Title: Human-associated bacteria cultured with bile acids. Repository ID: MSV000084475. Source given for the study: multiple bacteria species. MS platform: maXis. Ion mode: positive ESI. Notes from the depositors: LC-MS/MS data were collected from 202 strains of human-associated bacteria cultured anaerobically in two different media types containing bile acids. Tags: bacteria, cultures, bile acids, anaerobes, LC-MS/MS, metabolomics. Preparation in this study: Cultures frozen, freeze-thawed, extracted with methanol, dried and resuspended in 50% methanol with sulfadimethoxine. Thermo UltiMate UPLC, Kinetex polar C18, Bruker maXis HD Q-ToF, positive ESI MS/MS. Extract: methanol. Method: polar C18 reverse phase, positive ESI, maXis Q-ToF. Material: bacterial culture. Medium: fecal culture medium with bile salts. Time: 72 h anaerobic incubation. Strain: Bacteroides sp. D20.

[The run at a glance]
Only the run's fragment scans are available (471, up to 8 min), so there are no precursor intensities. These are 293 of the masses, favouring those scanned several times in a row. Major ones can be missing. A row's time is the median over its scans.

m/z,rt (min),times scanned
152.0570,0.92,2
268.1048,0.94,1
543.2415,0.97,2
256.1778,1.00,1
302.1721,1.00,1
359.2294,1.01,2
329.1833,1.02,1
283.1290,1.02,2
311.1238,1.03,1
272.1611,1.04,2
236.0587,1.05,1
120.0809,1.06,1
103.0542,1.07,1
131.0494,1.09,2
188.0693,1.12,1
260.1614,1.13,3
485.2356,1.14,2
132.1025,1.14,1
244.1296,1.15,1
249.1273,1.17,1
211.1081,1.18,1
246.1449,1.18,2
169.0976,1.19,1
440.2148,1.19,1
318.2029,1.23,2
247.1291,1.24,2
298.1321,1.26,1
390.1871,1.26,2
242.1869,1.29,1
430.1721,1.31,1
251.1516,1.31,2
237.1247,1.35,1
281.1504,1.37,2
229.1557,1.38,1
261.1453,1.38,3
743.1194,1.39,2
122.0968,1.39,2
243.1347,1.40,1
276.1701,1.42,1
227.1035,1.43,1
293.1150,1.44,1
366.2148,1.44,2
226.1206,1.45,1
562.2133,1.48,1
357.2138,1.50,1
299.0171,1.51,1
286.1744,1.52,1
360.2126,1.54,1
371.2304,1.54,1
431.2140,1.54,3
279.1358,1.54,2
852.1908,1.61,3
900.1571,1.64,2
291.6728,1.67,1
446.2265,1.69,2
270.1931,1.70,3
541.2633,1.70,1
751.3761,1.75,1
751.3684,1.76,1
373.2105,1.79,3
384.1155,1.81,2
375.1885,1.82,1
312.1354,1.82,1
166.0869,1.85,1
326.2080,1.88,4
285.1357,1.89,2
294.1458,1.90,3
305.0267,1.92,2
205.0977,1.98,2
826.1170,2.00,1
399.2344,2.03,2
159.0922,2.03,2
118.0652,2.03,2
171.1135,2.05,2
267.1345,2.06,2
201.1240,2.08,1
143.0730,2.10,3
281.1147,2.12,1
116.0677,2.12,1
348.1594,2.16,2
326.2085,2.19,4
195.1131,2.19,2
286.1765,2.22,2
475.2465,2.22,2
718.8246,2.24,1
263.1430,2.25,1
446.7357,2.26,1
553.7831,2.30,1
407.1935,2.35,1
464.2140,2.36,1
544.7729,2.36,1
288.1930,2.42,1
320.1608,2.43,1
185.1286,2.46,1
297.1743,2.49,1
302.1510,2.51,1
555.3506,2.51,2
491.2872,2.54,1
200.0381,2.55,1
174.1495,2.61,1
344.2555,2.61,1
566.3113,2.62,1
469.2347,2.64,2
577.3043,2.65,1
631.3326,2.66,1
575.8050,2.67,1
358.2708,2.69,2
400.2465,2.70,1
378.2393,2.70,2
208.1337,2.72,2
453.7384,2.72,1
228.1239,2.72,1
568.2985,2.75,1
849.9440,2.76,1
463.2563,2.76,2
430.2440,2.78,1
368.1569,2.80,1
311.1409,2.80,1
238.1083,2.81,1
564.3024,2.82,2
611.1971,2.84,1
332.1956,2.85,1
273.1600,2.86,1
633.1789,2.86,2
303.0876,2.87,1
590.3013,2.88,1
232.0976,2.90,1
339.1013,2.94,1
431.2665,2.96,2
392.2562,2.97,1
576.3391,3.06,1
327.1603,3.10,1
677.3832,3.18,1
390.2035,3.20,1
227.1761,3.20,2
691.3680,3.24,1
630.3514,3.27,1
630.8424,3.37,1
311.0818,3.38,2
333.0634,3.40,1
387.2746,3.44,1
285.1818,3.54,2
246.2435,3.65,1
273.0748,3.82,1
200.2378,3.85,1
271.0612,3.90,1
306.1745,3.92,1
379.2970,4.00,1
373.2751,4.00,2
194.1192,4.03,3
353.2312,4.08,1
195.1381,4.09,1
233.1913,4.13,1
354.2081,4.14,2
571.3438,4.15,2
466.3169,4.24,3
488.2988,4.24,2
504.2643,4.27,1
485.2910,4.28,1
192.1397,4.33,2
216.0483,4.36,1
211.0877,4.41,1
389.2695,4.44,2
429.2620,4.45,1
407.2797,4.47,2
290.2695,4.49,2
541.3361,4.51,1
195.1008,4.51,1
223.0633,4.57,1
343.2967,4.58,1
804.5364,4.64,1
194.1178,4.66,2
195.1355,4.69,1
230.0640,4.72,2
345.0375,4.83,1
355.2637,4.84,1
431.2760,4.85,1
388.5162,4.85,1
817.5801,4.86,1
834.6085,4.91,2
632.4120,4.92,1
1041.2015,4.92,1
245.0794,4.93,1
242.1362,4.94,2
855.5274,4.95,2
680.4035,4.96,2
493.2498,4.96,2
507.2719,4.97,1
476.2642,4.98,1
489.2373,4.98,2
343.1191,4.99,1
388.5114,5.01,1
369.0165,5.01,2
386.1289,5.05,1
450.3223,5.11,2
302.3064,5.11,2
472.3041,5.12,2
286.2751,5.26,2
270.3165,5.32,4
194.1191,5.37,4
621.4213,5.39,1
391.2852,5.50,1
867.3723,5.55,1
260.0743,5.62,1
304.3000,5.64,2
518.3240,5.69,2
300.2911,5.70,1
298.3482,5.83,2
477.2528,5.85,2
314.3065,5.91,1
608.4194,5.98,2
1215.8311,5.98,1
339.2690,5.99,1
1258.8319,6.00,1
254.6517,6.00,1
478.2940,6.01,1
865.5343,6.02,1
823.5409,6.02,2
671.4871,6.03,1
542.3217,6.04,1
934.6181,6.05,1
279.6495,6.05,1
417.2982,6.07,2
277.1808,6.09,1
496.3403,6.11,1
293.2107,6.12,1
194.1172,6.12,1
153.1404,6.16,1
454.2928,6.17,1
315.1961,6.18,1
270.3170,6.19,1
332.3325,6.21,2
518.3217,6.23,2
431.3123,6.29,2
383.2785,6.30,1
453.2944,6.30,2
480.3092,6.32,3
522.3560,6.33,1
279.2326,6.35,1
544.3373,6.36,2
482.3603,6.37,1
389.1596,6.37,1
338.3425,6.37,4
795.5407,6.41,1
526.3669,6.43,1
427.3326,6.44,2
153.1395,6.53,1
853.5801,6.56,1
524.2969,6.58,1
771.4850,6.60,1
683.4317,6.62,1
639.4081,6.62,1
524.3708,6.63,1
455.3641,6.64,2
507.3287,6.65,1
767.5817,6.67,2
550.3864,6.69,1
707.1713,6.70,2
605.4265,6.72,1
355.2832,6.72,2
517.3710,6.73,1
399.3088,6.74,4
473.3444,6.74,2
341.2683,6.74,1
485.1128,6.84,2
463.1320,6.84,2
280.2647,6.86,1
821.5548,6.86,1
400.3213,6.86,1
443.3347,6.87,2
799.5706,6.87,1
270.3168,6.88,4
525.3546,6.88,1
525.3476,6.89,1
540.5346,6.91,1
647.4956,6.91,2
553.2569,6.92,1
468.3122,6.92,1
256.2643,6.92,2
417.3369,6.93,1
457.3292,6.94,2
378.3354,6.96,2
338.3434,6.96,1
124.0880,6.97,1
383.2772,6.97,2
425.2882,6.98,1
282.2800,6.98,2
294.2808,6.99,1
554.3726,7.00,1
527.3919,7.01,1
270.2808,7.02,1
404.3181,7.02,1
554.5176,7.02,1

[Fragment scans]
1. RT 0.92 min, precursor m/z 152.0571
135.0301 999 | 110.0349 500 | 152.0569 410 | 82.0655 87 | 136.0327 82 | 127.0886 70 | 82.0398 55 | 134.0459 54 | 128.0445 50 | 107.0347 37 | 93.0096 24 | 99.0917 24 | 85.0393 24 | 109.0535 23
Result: Level 2: guanine | C5H5N5O | [M+H]+ | Nc1nc(=O)c2[nH]cnc2[nH]1.
Fragment ions: 110.0349 C4H4N3O+ loss of CH2N2; 134.0459 C5H4N5+ loss of H2O; 135.0301 C5H3N4O+ loss of NH3; 152.0569 C5H6N5O+ precursor

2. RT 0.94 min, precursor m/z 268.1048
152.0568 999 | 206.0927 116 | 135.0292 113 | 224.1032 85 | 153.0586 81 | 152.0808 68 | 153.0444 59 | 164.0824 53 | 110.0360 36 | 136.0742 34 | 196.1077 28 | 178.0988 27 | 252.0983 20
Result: [M+H]+ of C10H13N5O4. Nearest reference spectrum 2'-Deoxyguanosine, Nc1nc2c(ncn2C2CC(O)C(CO)O2)c(=O)[nH]1; the fit is partial, so an isomer is as likely.
Fragment ions: 135.0292 C5H3N4O+; 152.0568 C5H6N5O+

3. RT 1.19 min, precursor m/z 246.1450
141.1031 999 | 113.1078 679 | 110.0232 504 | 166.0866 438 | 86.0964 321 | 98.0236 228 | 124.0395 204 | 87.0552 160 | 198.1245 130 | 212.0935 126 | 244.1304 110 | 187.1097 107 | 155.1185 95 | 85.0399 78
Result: [M+H]+ of C10H19N3O4; a weak lead is Asn-Leu, CC(C)CC(NC(=O)C(N)CC(N)=O)C(=O)O or something close to it. (p = 0.63). Class: Carboxylic acids and derivatives.
Fragment ions: 85.0399 C3H5N2O+; 86.0964 C5H12N+; 87.0552 C3H7N2O+; 98.0236 C4H4NO2+; 110.0232 C5H4NO2+; 113.1078 C6H13N2+; 124.0395 C6H6NO2+; 141.1031 C7H13N2O+; 155.1185 C8H15N2O+ loss of C2H5NO3; 166.0866 C9H12NO2+; 198.1245 C9H16N3O2+ loss of CH4O2

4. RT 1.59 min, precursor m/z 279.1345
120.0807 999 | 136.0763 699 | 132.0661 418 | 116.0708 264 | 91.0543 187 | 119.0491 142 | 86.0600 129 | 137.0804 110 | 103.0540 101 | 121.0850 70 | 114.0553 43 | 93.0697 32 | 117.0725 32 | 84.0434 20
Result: [M+H]+ of C14H18N2O4; a weak lead is tyrosyl-proline, NC(Cc1ccc(O)cc1)C(=O)N1CCCC1C(=O)O or something close to it. (p = 0.66).
Fragment ions: 86.0600 C4H8NO+; 91.0543 C7H7+; 103.0540 C8H7+; 114.0553 C5H8NO2+; 116.0708 C5H10NO2+; 119.0491 C8H7O+; 120.0807 C8H10N+; 132.0661 C5H10NO3+; 136.0763 C8H10NO+

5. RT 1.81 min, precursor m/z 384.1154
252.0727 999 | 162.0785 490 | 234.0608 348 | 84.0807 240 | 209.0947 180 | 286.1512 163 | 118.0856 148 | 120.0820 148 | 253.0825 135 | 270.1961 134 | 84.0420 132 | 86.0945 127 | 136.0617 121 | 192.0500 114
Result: Likely S-N6-succinyladenosine, O=C(O)CC(Nc1ncnc2c1ncn2C1OC(CO)C(O)C1O)C(=O)O (C14H17N5O8, [M+H]+). (p = 0.87).
Fragment ions: 84.0807 C5H10N+; 118.0856 C5H12NO2+; 120.0820 C8H10N+; 162.0785 C7H8N5+; 192.0500 C6H10NO6+; 209.0947 C13H11N3+•; 252.0727 C9H10N5O4+ (*n1cnc2c(NC(CC(=O)O)C(=O)O)ncnc21); 253.0825 C11H13N2O5+
Structure candidates for C14H17N5O8 [M+H]+, most likely first: S-N6-succinyladenosine, O=C(O)CC(Nc1ncnc2c1ncn2C1OC(CO)C(O)C1O)C(=O)O: 0.87; none of these: 0.13

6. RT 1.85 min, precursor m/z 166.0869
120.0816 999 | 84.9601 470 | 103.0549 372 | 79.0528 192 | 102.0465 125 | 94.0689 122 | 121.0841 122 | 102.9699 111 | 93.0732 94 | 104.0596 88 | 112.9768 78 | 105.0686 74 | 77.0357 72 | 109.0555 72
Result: Likely Phenylalanine, NC(Cc1ccccc1)C(=O)O (C9H11NO2, [M+H]+). This scan alone may not settle the call. (p = 0.74).
Fragment ions: 102.0465 C8H6+•; 103.0549 C8H7+ loss of CH5NO2; 120.0816 C8H10N+ phenylalanine immonium
Structure candidates for C9H11NO2 [M+H]+, most likely first: Phenylalanine, NC(Cc1ccccc1)C(=O)O: 0.74; none of these: 0.26

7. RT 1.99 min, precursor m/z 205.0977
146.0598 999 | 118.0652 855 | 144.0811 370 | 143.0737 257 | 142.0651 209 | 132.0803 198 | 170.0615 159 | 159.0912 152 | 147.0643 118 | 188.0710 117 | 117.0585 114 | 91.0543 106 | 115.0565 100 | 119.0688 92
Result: Level 2: Tryptophan | C11H12N2O2 | [M+H]+ | NC(Cc1c[nH]c2ccccc12)C(=O)O.
Fragment ions: 91.0543 C7H7+; 117.0585 C8H7N+•; 118.0652 C8H8N+ (*c1c[nH]c2ccccc12); 132.0803 C9H10N+ (*Cc1c[nH]c2ccccc12); 142.0651 C10H8N+ loss of CH5NO2; 143.0737 C10H9N+•; 144.0811 C10H10N+ loss of CH3NO2; 146.0598 C9H8NO+ loss of C2H5NO; 159.0912 C10H11N2+ tryptophan immonium; 188.0710 C11H10NO2+ loss of NH3

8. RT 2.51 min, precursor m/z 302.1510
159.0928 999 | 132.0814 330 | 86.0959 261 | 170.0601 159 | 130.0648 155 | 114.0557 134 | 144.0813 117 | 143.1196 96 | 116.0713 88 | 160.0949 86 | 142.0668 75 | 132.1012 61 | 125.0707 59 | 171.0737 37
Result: Likely trp-pro, NC(Cc1c[nH]c2ccccc12)C(=O)N1CCCC1C(=O)O or a close isomer (C16H19N3O3, [M+H]+). (p = 0.78).
Fragment ions: 86.0959 C5H12N+; 114.0557 C5H8NO2+; 116.0713 C5H10NO2+; 125.0707 C6H9N2O+; 130.0648 C9H8N+; 132.0814 C9H10N+; 132.1012 C6H14NO2+; 144.0813 C10H10N+; 159.0928 C10H11N2+; 170.0601 C11H8NO+

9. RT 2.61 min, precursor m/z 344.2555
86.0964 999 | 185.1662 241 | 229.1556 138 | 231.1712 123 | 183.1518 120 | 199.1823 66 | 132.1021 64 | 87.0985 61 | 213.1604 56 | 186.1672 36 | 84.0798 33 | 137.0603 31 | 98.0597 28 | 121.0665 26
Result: [M+H]+ of C17H33N3O4; a weak lead is Leu-Val-Ile, CCC(C)C(NC(=O)C(NC(=O)C(N)CC(C)C)C(C)C)C(=O)O or something close to it. (p = 0.51).
Fragment ions: 86.0964 C5H12N+; 132.1021 C6H14NO2+; 185.1662 C10H21N2O+; 213.1604 C11H21N2O2+; 229.1556 C11H21N2O3+; 231.1712 C11H23N2O3+

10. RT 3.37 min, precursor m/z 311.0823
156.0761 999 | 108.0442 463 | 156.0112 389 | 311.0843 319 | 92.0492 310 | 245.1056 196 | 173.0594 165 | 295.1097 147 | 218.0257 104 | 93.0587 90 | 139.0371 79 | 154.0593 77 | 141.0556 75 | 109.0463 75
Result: [M+H]+ of C12H14N4O4S. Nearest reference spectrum Sulfadimethoxine, COc1cc(NS(=O)(=O)c2ccc(N)cc2)nc(OC)n1; the fit is partial, so an isomer is as likely. The spectrum does not separate it from Sulfadoxine (COc1ncnc(NS(=O)(=O)c2ccc(N)cc2)c1OC).
Fragment ions: 92.0492 C6H6N+; 108.0442 C6H6NO+; 141.0556 C7H9O3+; 156.0112 C6H6NO2S+; 156.0761 C6H10N3O2+; 218.0257 C9H6N4OS+•; 311.0843 C12H15N4O4S+ precursor

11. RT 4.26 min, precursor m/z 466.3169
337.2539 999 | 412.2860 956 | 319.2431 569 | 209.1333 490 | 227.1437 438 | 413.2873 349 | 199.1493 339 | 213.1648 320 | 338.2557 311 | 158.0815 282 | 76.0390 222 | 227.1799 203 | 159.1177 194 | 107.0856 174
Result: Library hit: glycocholic acid; C26H43NO6; [M+H]+; CC(CCC(=O)NCC(=O)O)C1CCC2C3C(O)CC4CC(O)CCC4(C)C3CC(O)C12C.
Fragment ions: 107.0856 C8H11+; 158.0815 C7H12NO3+ (*C(C)CCC(=O)NCC(=O)O); 159.1177 C12H15+; 199.1493 C15H19+; 209.1333 C16H17+; 213.1648 C16H21+; 227.1437 C16H19O+; 227.1799 C17H23+; 319.2431 C24H31+; 337.2539 C24H33O+; 412.2860 C26H38NO3+ loss of 3 H2O

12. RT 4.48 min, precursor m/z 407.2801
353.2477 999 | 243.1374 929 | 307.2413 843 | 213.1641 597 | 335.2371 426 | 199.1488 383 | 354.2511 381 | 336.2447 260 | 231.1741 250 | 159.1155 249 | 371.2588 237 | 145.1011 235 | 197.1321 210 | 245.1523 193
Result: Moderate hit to 3-alpha-7-beta-12-keto, CC(CCC(=O)O)C1CCC2C3C(O)CC4CC(O)CCC4(C)C3CC(=O)C12C; C24H38O5 as [M+H]+. The formula is firmer than the structure.
Fragment ions: 145.1011 C11H13+; 197.1321 C15H17+; 199.1488 C15H19+; 213.1641 C16H21+; 231.1741 C16H23O+; 245.1523 C16H21O2+; 307.2413 C23H31+; 335.2371 C24H31O+; 353.2477 C24H33O2+ loss of 3 H2O; 371.2588 C24H35O3+ loss of 2 H2O

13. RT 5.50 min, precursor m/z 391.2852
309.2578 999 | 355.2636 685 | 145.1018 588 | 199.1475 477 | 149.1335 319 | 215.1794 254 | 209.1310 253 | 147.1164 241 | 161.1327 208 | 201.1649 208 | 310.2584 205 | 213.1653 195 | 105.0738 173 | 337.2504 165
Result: Level 3: C24H38O4 | [M+H]+ | 12-Ketolithocholic acid or isomer | CC(CCC(=O)O)C1CCC2C3CCC4CC(O)CCC4(C)C3CC(=O)C12C.
Fragment ions: 145.1018 C11H13+; 147.1164 C11H15+; 149.1335 C11H17+; 161.1327 C12H17+; 199.1475 C15H19+; 201.1649 C15H21+; 213.1653 C16H21+; 215.1794 C16H23+; 309.2578 C23H33+; 355.2636 C24H35O2+ loss of 2 H2O

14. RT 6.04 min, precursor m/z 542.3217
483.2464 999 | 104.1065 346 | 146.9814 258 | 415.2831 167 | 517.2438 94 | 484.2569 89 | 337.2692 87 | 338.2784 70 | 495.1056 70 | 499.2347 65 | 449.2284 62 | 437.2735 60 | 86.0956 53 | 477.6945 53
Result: A weak lead: LPC 18:2, C26H50NO7P, [M+Na]+. (p = 0.58).
Fragment ions: 86.0956 C5H12N+; 104.1065 C5H14NO+; 146.9814 C2H5NaO4P+; 483.2464 C23H41NaO7P+ loss of C3H9N

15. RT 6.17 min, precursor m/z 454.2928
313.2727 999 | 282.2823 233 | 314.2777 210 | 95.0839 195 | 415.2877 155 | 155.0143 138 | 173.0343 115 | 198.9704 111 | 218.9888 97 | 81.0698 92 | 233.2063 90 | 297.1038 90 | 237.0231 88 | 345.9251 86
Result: [M+H]+ of LPE 16:0, C21H44NO7P (rule-based lipid annotation). The spectrum gives chain length, not branching or attachment site.
Fragment ions: 81.0698 C6H9+; 313.2727 C19H37O3+

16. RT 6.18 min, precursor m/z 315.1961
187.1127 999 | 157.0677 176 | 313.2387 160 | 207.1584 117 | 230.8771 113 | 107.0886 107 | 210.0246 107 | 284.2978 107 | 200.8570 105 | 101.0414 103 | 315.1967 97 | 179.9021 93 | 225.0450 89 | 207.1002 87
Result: [M+H]+ of C20H26O3; a weak lead is CC(C)c1ccc2c(c1)C(=O)CC1C(C)(C(=O)O)CCCC21C or something close to it. Some main peaks are unassigned, so the spectrum may be mixed.

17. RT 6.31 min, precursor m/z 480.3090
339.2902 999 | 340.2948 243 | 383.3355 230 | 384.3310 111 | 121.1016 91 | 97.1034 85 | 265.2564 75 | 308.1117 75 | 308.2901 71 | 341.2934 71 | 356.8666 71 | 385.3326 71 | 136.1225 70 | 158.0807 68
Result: LPE 18:1, C23H46NO7P, [M+H]+; lysophosphatidylethanolamine by its class-specific fragments.
Fragment ions: 121.1016 C9H13+; 158.0807 C7H12NO3+; 339.2902 C21H39O3+; 385.3326 C23H45O4+ loss of H2NO3P

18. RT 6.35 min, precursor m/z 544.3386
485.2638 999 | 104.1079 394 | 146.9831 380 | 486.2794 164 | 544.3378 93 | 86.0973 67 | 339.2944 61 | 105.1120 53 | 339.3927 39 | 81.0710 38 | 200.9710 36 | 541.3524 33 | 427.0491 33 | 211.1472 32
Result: Tentative: LPC 18:1 (C26H52NO7P, [M+Na]+).
Fragment ions: 81.0710 C6H9+; 86.0973 C5H12N+; 104.1079 C5H14NO+; 146.9831 C2H5NaO4P+; 485.2638 C23H43NaO7P+ loss of C3H9N; 544.3378 C26H52NNaO7P+ precursor

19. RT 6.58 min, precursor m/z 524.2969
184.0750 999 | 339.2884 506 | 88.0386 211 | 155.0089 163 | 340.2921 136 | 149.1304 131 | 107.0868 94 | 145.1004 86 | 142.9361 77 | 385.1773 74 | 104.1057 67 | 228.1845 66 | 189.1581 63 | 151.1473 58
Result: Probably LPS 18:1, C24H46NO9P, as [M+H]+. (p = 0.74).
Fragment ions: 88.0386 C3H6NO2+; 107.0868 C8H11+; 145.1004 C11H13+; 151.1473 C11H19+; 184.0750 C12H10NO+; 339.2884 C21H39O3+

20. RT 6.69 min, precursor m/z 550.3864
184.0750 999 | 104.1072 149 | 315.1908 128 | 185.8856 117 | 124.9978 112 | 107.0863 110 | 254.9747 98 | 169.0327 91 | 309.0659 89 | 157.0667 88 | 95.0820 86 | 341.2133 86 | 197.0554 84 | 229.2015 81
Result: Lipid: LPC 20:1 (C28H56NO7P, [M+H]+).
Fragment ions: 104.1072 C5H14NO+; 107.0863 C8H11+; 184.0750 C12H10NO+

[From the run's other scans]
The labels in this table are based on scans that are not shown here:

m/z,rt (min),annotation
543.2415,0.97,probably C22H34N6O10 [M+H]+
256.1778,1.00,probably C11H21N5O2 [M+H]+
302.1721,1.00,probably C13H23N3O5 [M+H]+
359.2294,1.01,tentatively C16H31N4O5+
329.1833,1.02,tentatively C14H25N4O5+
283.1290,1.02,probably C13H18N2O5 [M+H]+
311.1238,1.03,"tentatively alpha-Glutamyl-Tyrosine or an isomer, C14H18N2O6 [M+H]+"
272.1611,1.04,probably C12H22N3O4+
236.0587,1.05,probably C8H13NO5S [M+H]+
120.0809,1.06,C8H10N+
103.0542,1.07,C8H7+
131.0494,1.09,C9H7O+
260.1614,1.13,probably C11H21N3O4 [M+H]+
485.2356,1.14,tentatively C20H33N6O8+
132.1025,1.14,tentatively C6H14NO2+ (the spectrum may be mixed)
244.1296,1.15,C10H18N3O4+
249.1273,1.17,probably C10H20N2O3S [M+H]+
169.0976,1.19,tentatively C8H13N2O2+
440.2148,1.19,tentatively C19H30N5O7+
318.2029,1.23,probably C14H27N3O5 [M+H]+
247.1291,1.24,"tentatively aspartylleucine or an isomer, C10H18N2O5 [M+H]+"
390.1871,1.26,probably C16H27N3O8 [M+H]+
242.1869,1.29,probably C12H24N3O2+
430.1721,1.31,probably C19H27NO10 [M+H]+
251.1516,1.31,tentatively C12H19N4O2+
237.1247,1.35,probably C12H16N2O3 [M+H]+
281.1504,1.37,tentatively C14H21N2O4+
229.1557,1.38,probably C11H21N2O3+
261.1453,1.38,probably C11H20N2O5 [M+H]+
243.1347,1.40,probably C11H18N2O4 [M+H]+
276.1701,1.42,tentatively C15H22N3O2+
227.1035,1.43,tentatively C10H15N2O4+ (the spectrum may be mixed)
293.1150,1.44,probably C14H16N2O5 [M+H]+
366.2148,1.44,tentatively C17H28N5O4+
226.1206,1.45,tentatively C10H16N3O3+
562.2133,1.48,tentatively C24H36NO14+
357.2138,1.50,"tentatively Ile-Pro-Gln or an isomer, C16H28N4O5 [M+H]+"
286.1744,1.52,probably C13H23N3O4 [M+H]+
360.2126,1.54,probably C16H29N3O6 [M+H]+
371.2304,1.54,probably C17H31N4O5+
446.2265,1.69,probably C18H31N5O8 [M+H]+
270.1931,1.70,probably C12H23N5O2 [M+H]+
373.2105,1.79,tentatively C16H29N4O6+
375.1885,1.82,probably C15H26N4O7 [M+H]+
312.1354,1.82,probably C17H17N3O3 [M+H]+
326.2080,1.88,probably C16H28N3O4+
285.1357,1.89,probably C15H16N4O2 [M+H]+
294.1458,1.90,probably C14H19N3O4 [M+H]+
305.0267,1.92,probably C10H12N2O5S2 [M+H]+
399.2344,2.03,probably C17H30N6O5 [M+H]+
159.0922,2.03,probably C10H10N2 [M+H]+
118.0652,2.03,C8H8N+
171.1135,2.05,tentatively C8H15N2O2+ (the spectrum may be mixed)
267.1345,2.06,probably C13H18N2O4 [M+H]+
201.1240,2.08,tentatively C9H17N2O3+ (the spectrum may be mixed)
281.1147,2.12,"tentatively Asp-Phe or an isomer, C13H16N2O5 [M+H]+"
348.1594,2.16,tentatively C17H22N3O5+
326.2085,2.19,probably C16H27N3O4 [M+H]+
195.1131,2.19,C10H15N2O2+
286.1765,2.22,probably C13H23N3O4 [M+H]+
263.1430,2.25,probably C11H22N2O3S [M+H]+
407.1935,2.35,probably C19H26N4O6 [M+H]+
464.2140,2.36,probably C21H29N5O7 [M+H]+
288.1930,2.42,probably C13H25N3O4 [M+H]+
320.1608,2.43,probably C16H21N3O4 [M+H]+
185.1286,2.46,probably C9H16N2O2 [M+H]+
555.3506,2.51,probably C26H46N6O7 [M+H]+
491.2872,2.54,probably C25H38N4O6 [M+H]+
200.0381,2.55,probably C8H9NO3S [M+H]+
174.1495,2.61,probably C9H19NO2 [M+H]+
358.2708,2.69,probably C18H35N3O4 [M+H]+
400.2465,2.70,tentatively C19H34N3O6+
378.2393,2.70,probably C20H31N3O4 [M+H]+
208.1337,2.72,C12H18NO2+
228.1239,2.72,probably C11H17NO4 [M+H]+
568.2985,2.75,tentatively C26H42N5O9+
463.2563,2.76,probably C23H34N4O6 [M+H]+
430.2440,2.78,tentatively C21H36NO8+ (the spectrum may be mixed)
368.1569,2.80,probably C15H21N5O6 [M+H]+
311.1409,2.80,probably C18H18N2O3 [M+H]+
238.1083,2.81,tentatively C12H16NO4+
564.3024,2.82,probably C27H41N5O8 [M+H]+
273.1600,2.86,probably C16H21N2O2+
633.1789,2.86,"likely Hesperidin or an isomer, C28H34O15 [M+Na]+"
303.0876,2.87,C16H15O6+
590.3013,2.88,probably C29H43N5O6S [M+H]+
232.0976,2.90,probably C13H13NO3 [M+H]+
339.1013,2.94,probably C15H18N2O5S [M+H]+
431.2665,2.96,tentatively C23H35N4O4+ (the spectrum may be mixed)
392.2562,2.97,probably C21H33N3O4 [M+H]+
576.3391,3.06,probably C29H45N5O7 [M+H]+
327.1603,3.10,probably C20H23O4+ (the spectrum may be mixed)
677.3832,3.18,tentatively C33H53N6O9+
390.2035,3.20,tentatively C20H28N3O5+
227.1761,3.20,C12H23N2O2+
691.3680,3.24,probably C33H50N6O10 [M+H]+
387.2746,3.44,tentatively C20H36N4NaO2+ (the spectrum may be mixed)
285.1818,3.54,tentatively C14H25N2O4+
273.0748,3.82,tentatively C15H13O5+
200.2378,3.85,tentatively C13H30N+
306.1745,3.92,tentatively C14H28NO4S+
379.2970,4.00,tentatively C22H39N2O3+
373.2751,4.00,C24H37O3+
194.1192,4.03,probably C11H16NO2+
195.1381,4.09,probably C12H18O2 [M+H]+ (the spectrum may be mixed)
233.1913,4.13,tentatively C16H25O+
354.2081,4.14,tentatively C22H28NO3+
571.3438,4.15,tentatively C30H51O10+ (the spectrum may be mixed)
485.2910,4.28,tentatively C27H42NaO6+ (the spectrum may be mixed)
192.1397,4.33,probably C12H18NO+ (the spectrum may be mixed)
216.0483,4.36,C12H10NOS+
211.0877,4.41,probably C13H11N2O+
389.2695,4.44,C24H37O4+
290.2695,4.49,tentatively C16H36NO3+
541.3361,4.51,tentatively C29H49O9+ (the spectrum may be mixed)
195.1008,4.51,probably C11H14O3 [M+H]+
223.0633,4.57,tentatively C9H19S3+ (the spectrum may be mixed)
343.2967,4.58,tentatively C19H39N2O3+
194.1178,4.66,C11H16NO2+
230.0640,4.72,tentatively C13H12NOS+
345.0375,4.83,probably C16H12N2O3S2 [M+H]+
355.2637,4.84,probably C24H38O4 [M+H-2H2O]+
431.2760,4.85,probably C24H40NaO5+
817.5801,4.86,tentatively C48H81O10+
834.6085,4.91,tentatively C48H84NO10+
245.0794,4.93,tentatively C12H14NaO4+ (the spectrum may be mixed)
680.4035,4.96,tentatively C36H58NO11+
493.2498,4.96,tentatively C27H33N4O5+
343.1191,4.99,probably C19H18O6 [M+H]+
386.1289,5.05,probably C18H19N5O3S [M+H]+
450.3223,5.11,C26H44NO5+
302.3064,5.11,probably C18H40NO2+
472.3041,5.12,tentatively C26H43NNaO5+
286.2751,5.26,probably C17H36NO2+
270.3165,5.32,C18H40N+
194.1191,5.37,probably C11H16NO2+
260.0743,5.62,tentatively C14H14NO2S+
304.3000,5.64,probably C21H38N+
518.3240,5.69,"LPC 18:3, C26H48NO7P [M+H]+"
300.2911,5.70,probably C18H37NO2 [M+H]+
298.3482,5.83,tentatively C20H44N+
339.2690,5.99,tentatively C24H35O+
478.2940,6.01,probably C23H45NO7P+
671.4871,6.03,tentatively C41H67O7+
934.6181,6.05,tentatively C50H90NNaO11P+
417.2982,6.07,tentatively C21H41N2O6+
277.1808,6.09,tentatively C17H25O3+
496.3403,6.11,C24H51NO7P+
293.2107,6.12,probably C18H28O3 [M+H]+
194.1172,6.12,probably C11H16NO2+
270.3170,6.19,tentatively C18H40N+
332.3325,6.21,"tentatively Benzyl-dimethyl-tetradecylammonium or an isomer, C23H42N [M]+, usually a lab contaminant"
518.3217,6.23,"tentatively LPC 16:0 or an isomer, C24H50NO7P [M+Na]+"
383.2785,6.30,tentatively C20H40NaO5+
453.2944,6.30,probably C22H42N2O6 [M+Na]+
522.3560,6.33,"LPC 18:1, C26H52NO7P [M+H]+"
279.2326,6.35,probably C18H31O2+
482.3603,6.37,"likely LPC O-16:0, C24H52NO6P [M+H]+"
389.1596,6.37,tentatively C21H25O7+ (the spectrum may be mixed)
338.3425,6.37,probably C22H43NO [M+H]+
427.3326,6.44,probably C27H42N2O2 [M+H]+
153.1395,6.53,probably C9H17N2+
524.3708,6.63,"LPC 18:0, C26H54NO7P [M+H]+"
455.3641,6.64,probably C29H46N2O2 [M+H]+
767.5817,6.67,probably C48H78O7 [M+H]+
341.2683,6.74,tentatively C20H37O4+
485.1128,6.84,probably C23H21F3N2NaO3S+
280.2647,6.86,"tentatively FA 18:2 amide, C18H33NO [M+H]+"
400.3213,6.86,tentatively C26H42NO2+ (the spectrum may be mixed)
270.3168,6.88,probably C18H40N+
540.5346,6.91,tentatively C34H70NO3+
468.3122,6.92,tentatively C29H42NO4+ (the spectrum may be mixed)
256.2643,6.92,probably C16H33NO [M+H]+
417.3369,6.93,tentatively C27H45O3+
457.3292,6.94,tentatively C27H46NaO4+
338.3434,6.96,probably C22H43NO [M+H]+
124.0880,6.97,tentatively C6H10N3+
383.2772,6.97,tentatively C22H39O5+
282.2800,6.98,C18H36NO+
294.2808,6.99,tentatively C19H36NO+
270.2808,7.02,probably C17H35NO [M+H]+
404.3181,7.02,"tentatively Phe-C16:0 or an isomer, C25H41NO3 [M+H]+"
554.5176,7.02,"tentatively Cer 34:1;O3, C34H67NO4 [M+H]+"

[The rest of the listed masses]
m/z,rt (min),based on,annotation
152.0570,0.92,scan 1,"putatively guanine, C5H5N5O [M+H]+"
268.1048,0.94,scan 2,"tentatively 2'-Deoxyguanosine or an isomer, C10H13N5O4 [M+H]+"
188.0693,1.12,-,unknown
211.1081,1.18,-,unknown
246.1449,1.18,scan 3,"tentatively Asn-Leu or an isomer, C10H19N3O4 [M+H]+"
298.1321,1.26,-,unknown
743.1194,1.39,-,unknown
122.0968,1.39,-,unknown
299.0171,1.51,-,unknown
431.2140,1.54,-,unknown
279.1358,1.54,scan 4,"tentatively tyrosyl-proline or an isomer, C14H18N2O4 [M+H]+"
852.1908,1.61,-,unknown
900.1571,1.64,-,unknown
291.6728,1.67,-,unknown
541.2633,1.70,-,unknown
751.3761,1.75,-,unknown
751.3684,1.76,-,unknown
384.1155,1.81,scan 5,"likely S-N6-succinyladenosine, C14H17N5O8 [M+H]+"
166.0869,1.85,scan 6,"likely Phenylalanine, C9H11NO2 [M+H]+"
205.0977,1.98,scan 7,"putatively Tryptophan, C11H12N2O2 [M+H]+"
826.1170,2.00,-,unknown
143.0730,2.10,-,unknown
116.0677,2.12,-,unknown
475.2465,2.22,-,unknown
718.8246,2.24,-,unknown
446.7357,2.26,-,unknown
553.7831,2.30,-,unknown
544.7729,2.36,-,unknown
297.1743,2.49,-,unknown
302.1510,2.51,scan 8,"likely trp-pro or an isomer, C16H19N3O3 [M+H]+"
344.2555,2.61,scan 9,"tentatively Leu-Val-Ile or an isomer, C17H33N3O4 [M+H]+"
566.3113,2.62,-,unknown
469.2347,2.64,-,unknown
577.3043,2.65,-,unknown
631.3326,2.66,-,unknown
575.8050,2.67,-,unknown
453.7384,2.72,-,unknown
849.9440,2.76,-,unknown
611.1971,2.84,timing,probably [M+H]+ of the molecule that gives 633.1789 (likely Hesperidin or an isomer)
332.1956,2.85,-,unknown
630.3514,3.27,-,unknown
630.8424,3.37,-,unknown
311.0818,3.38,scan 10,"tentatively Sulfadimethoxine or an isomer, C12H14N4O4S [M+H]+, often an added standard"
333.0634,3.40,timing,"probably [M+Na]+ of the molecule that gives 311.0818 (tentatively Sulfadimethoxine or an isomer), often an added standard"
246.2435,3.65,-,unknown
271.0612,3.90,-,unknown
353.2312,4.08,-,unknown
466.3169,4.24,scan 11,"putatively glycocholic acid, C26H43NO6 [M+H]+"
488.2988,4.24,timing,probably [M+Na]+ of the molecule that gives 466.3169 (putatively glycocholic acid)
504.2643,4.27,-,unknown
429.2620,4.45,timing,probably [M+Na]+ of the molecule that gives 407.2797 (tentatively 3-alpha-7-beta-12-keto or an isomer)
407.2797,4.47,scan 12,"tentatively 3-alpha-7-beta-12-keto or an isomer, C24H38O5 [M+H]+"
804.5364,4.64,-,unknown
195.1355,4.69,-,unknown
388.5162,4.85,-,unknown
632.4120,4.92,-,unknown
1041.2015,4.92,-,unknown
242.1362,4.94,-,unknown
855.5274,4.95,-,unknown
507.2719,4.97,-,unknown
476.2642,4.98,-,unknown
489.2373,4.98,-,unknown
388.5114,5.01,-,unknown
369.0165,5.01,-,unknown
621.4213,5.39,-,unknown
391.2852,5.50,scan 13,"tentatively 12-Ketolithocholic acid or an isomer, C24H38O4 [M+H]+"
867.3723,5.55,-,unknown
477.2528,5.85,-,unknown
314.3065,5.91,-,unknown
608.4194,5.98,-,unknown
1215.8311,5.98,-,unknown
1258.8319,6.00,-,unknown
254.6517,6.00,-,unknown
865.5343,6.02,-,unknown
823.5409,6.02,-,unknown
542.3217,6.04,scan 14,"tentatively LPC 18:2, C26H50NO7P [M+Na]+"
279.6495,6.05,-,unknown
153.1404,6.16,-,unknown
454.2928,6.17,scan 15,"LPE 16:0, C21H44NO7P [M+H]+"
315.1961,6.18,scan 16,"tentatively CC(C)c1ccc2c(c1)C(=O)CC1C(C)(C(=O)O)CCCC21C or an isomer, C20H26O3 [M+H]+ (the spectrum may be mixed)"
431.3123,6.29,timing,probably [M+H]+ of the molecule that gives 453.2944 (C22H42N2O6)
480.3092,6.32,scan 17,"LPE 18:1, C23H46NO7P [M+H]+"
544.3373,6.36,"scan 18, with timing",probably [M+Na]+ of the molecule that gives 522.3560 (LPC 18:1)
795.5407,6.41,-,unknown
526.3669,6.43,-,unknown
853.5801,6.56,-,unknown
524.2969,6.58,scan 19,"likely LPS 18:1, C24H46NO9P [M+H]+"
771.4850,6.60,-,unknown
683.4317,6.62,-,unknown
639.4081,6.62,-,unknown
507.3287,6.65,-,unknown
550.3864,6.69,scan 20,"LPC 20:1, C28H56NO7P [M+H]+"
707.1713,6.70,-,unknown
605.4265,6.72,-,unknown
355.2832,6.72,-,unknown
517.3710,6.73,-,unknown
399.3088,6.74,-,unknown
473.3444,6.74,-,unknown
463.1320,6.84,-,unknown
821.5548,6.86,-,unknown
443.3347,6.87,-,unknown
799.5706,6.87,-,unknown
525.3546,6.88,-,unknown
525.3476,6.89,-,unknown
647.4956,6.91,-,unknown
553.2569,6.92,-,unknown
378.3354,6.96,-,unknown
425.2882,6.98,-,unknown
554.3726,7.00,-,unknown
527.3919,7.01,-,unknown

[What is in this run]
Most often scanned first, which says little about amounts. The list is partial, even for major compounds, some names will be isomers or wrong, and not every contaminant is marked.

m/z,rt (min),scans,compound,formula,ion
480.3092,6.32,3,LPE 18:1,C23H46NO7P,[M+H]+
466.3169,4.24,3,putatively glycocholic acid,C26H43NO6,[M+H]+
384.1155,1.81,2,likely S-N6-succinyladenosine,C14H17N5O8,[M+H]+
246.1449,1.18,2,tentatively Asn-Leu or an isomer,C10H19N3O4,[M+H]+
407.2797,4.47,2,tentatively 3-alpha-7-beta-12-keto or an isomer,C24H38O5,[M+H]+
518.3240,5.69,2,LPC 18:3,C26H48NO7P,[M+H]+
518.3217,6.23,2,tentatively LPC 16:0 or an isomer,C24H50NO7P,[M+Na]+
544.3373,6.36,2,LPC 18:1,C26H52NO7P,probably [M+Na]+
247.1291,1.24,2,tentatively aspartylleucine or an isomer,C10H18N2O5,[M+H]+
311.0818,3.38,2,"tentatively Sulfadimethoxine or an isomer, often an added standard",C12H14N4O4S,[M+H]+
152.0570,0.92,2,putatively guanine,C5H5N5O,[M+H]+
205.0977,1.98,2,putatively Tryptophan,C11H12N2O2,[M+H]+
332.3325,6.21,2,"tentatively Benzyl-dimethyl-tetradecylammonium or an isomer, usually a lab contaminant",C23H42N,[M]+
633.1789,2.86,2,likely Hesperidin or an isomer,C28H34O15,[M+Na]+
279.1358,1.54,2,tentatively tyrosyl-proline or an isomer,C14H18N2O4,[M+H]+
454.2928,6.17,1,LPE 16:0,C21H44NO7P,[M+H]+
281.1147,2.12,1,tentatively Asp-Phe or an isomer,C13H16N2O5,[M+H]+
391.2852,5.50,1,tentatively 12-Ketolithocholic acid or an isomer,C24H38O4,[M+H]+
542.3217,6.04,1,tentatively LPC 18:2,C26H50NO7P,[M+Na]+
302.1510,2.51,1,likely trp-pro or an isomer,C16H19N3O3,[M+H]+
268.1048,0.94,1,tentatively 2'-Deoxyguanosine or an isomer,C10H13N5O4,[M+H]+
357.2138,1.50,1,tentatively Ile-Pro-Gln or an isomer,C16H28N4O5,[M+H]+
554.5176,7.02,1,tentatively Cer 34:1;O3,C34H67NO4,[M+H]+
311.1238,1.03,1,tentatively alpha-Glutamyl-Tyrosine or an isomer,C14H18N2O6,[M+H]+
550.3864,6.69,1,LPC 20:1,C28H56NO7P,[M+H]+
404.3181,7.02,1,tentatively Phe-C16:0 or an isomer,C25H41NO3,[M+H]+
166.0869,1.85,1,likely Phenylalanine,C9H11NO2,[M+H]+
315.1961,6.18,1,tentatively CC(C)c1ccc2c(c1)C(=O)CC1C(C)(C(=O)O)CCCC21C or an isomer (the spectrum may be mixed),C20H26O3,[M+H]+
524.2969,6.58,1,likely LPS 18:1,C24H46NO9P,[M+H]+
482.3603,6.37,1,likely LPC O-16:0,C24H52NO6P,[M+H]+
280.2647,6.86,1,tentatively FA 18:2 amide,C18H33NO,[M+H]+
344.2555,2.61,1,tentatively Leu-Val-Ile or an isomer,C17H33N3O4,[M+H]+
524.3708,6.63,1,LPC 18:0,C26H54NO7P,[M+H]+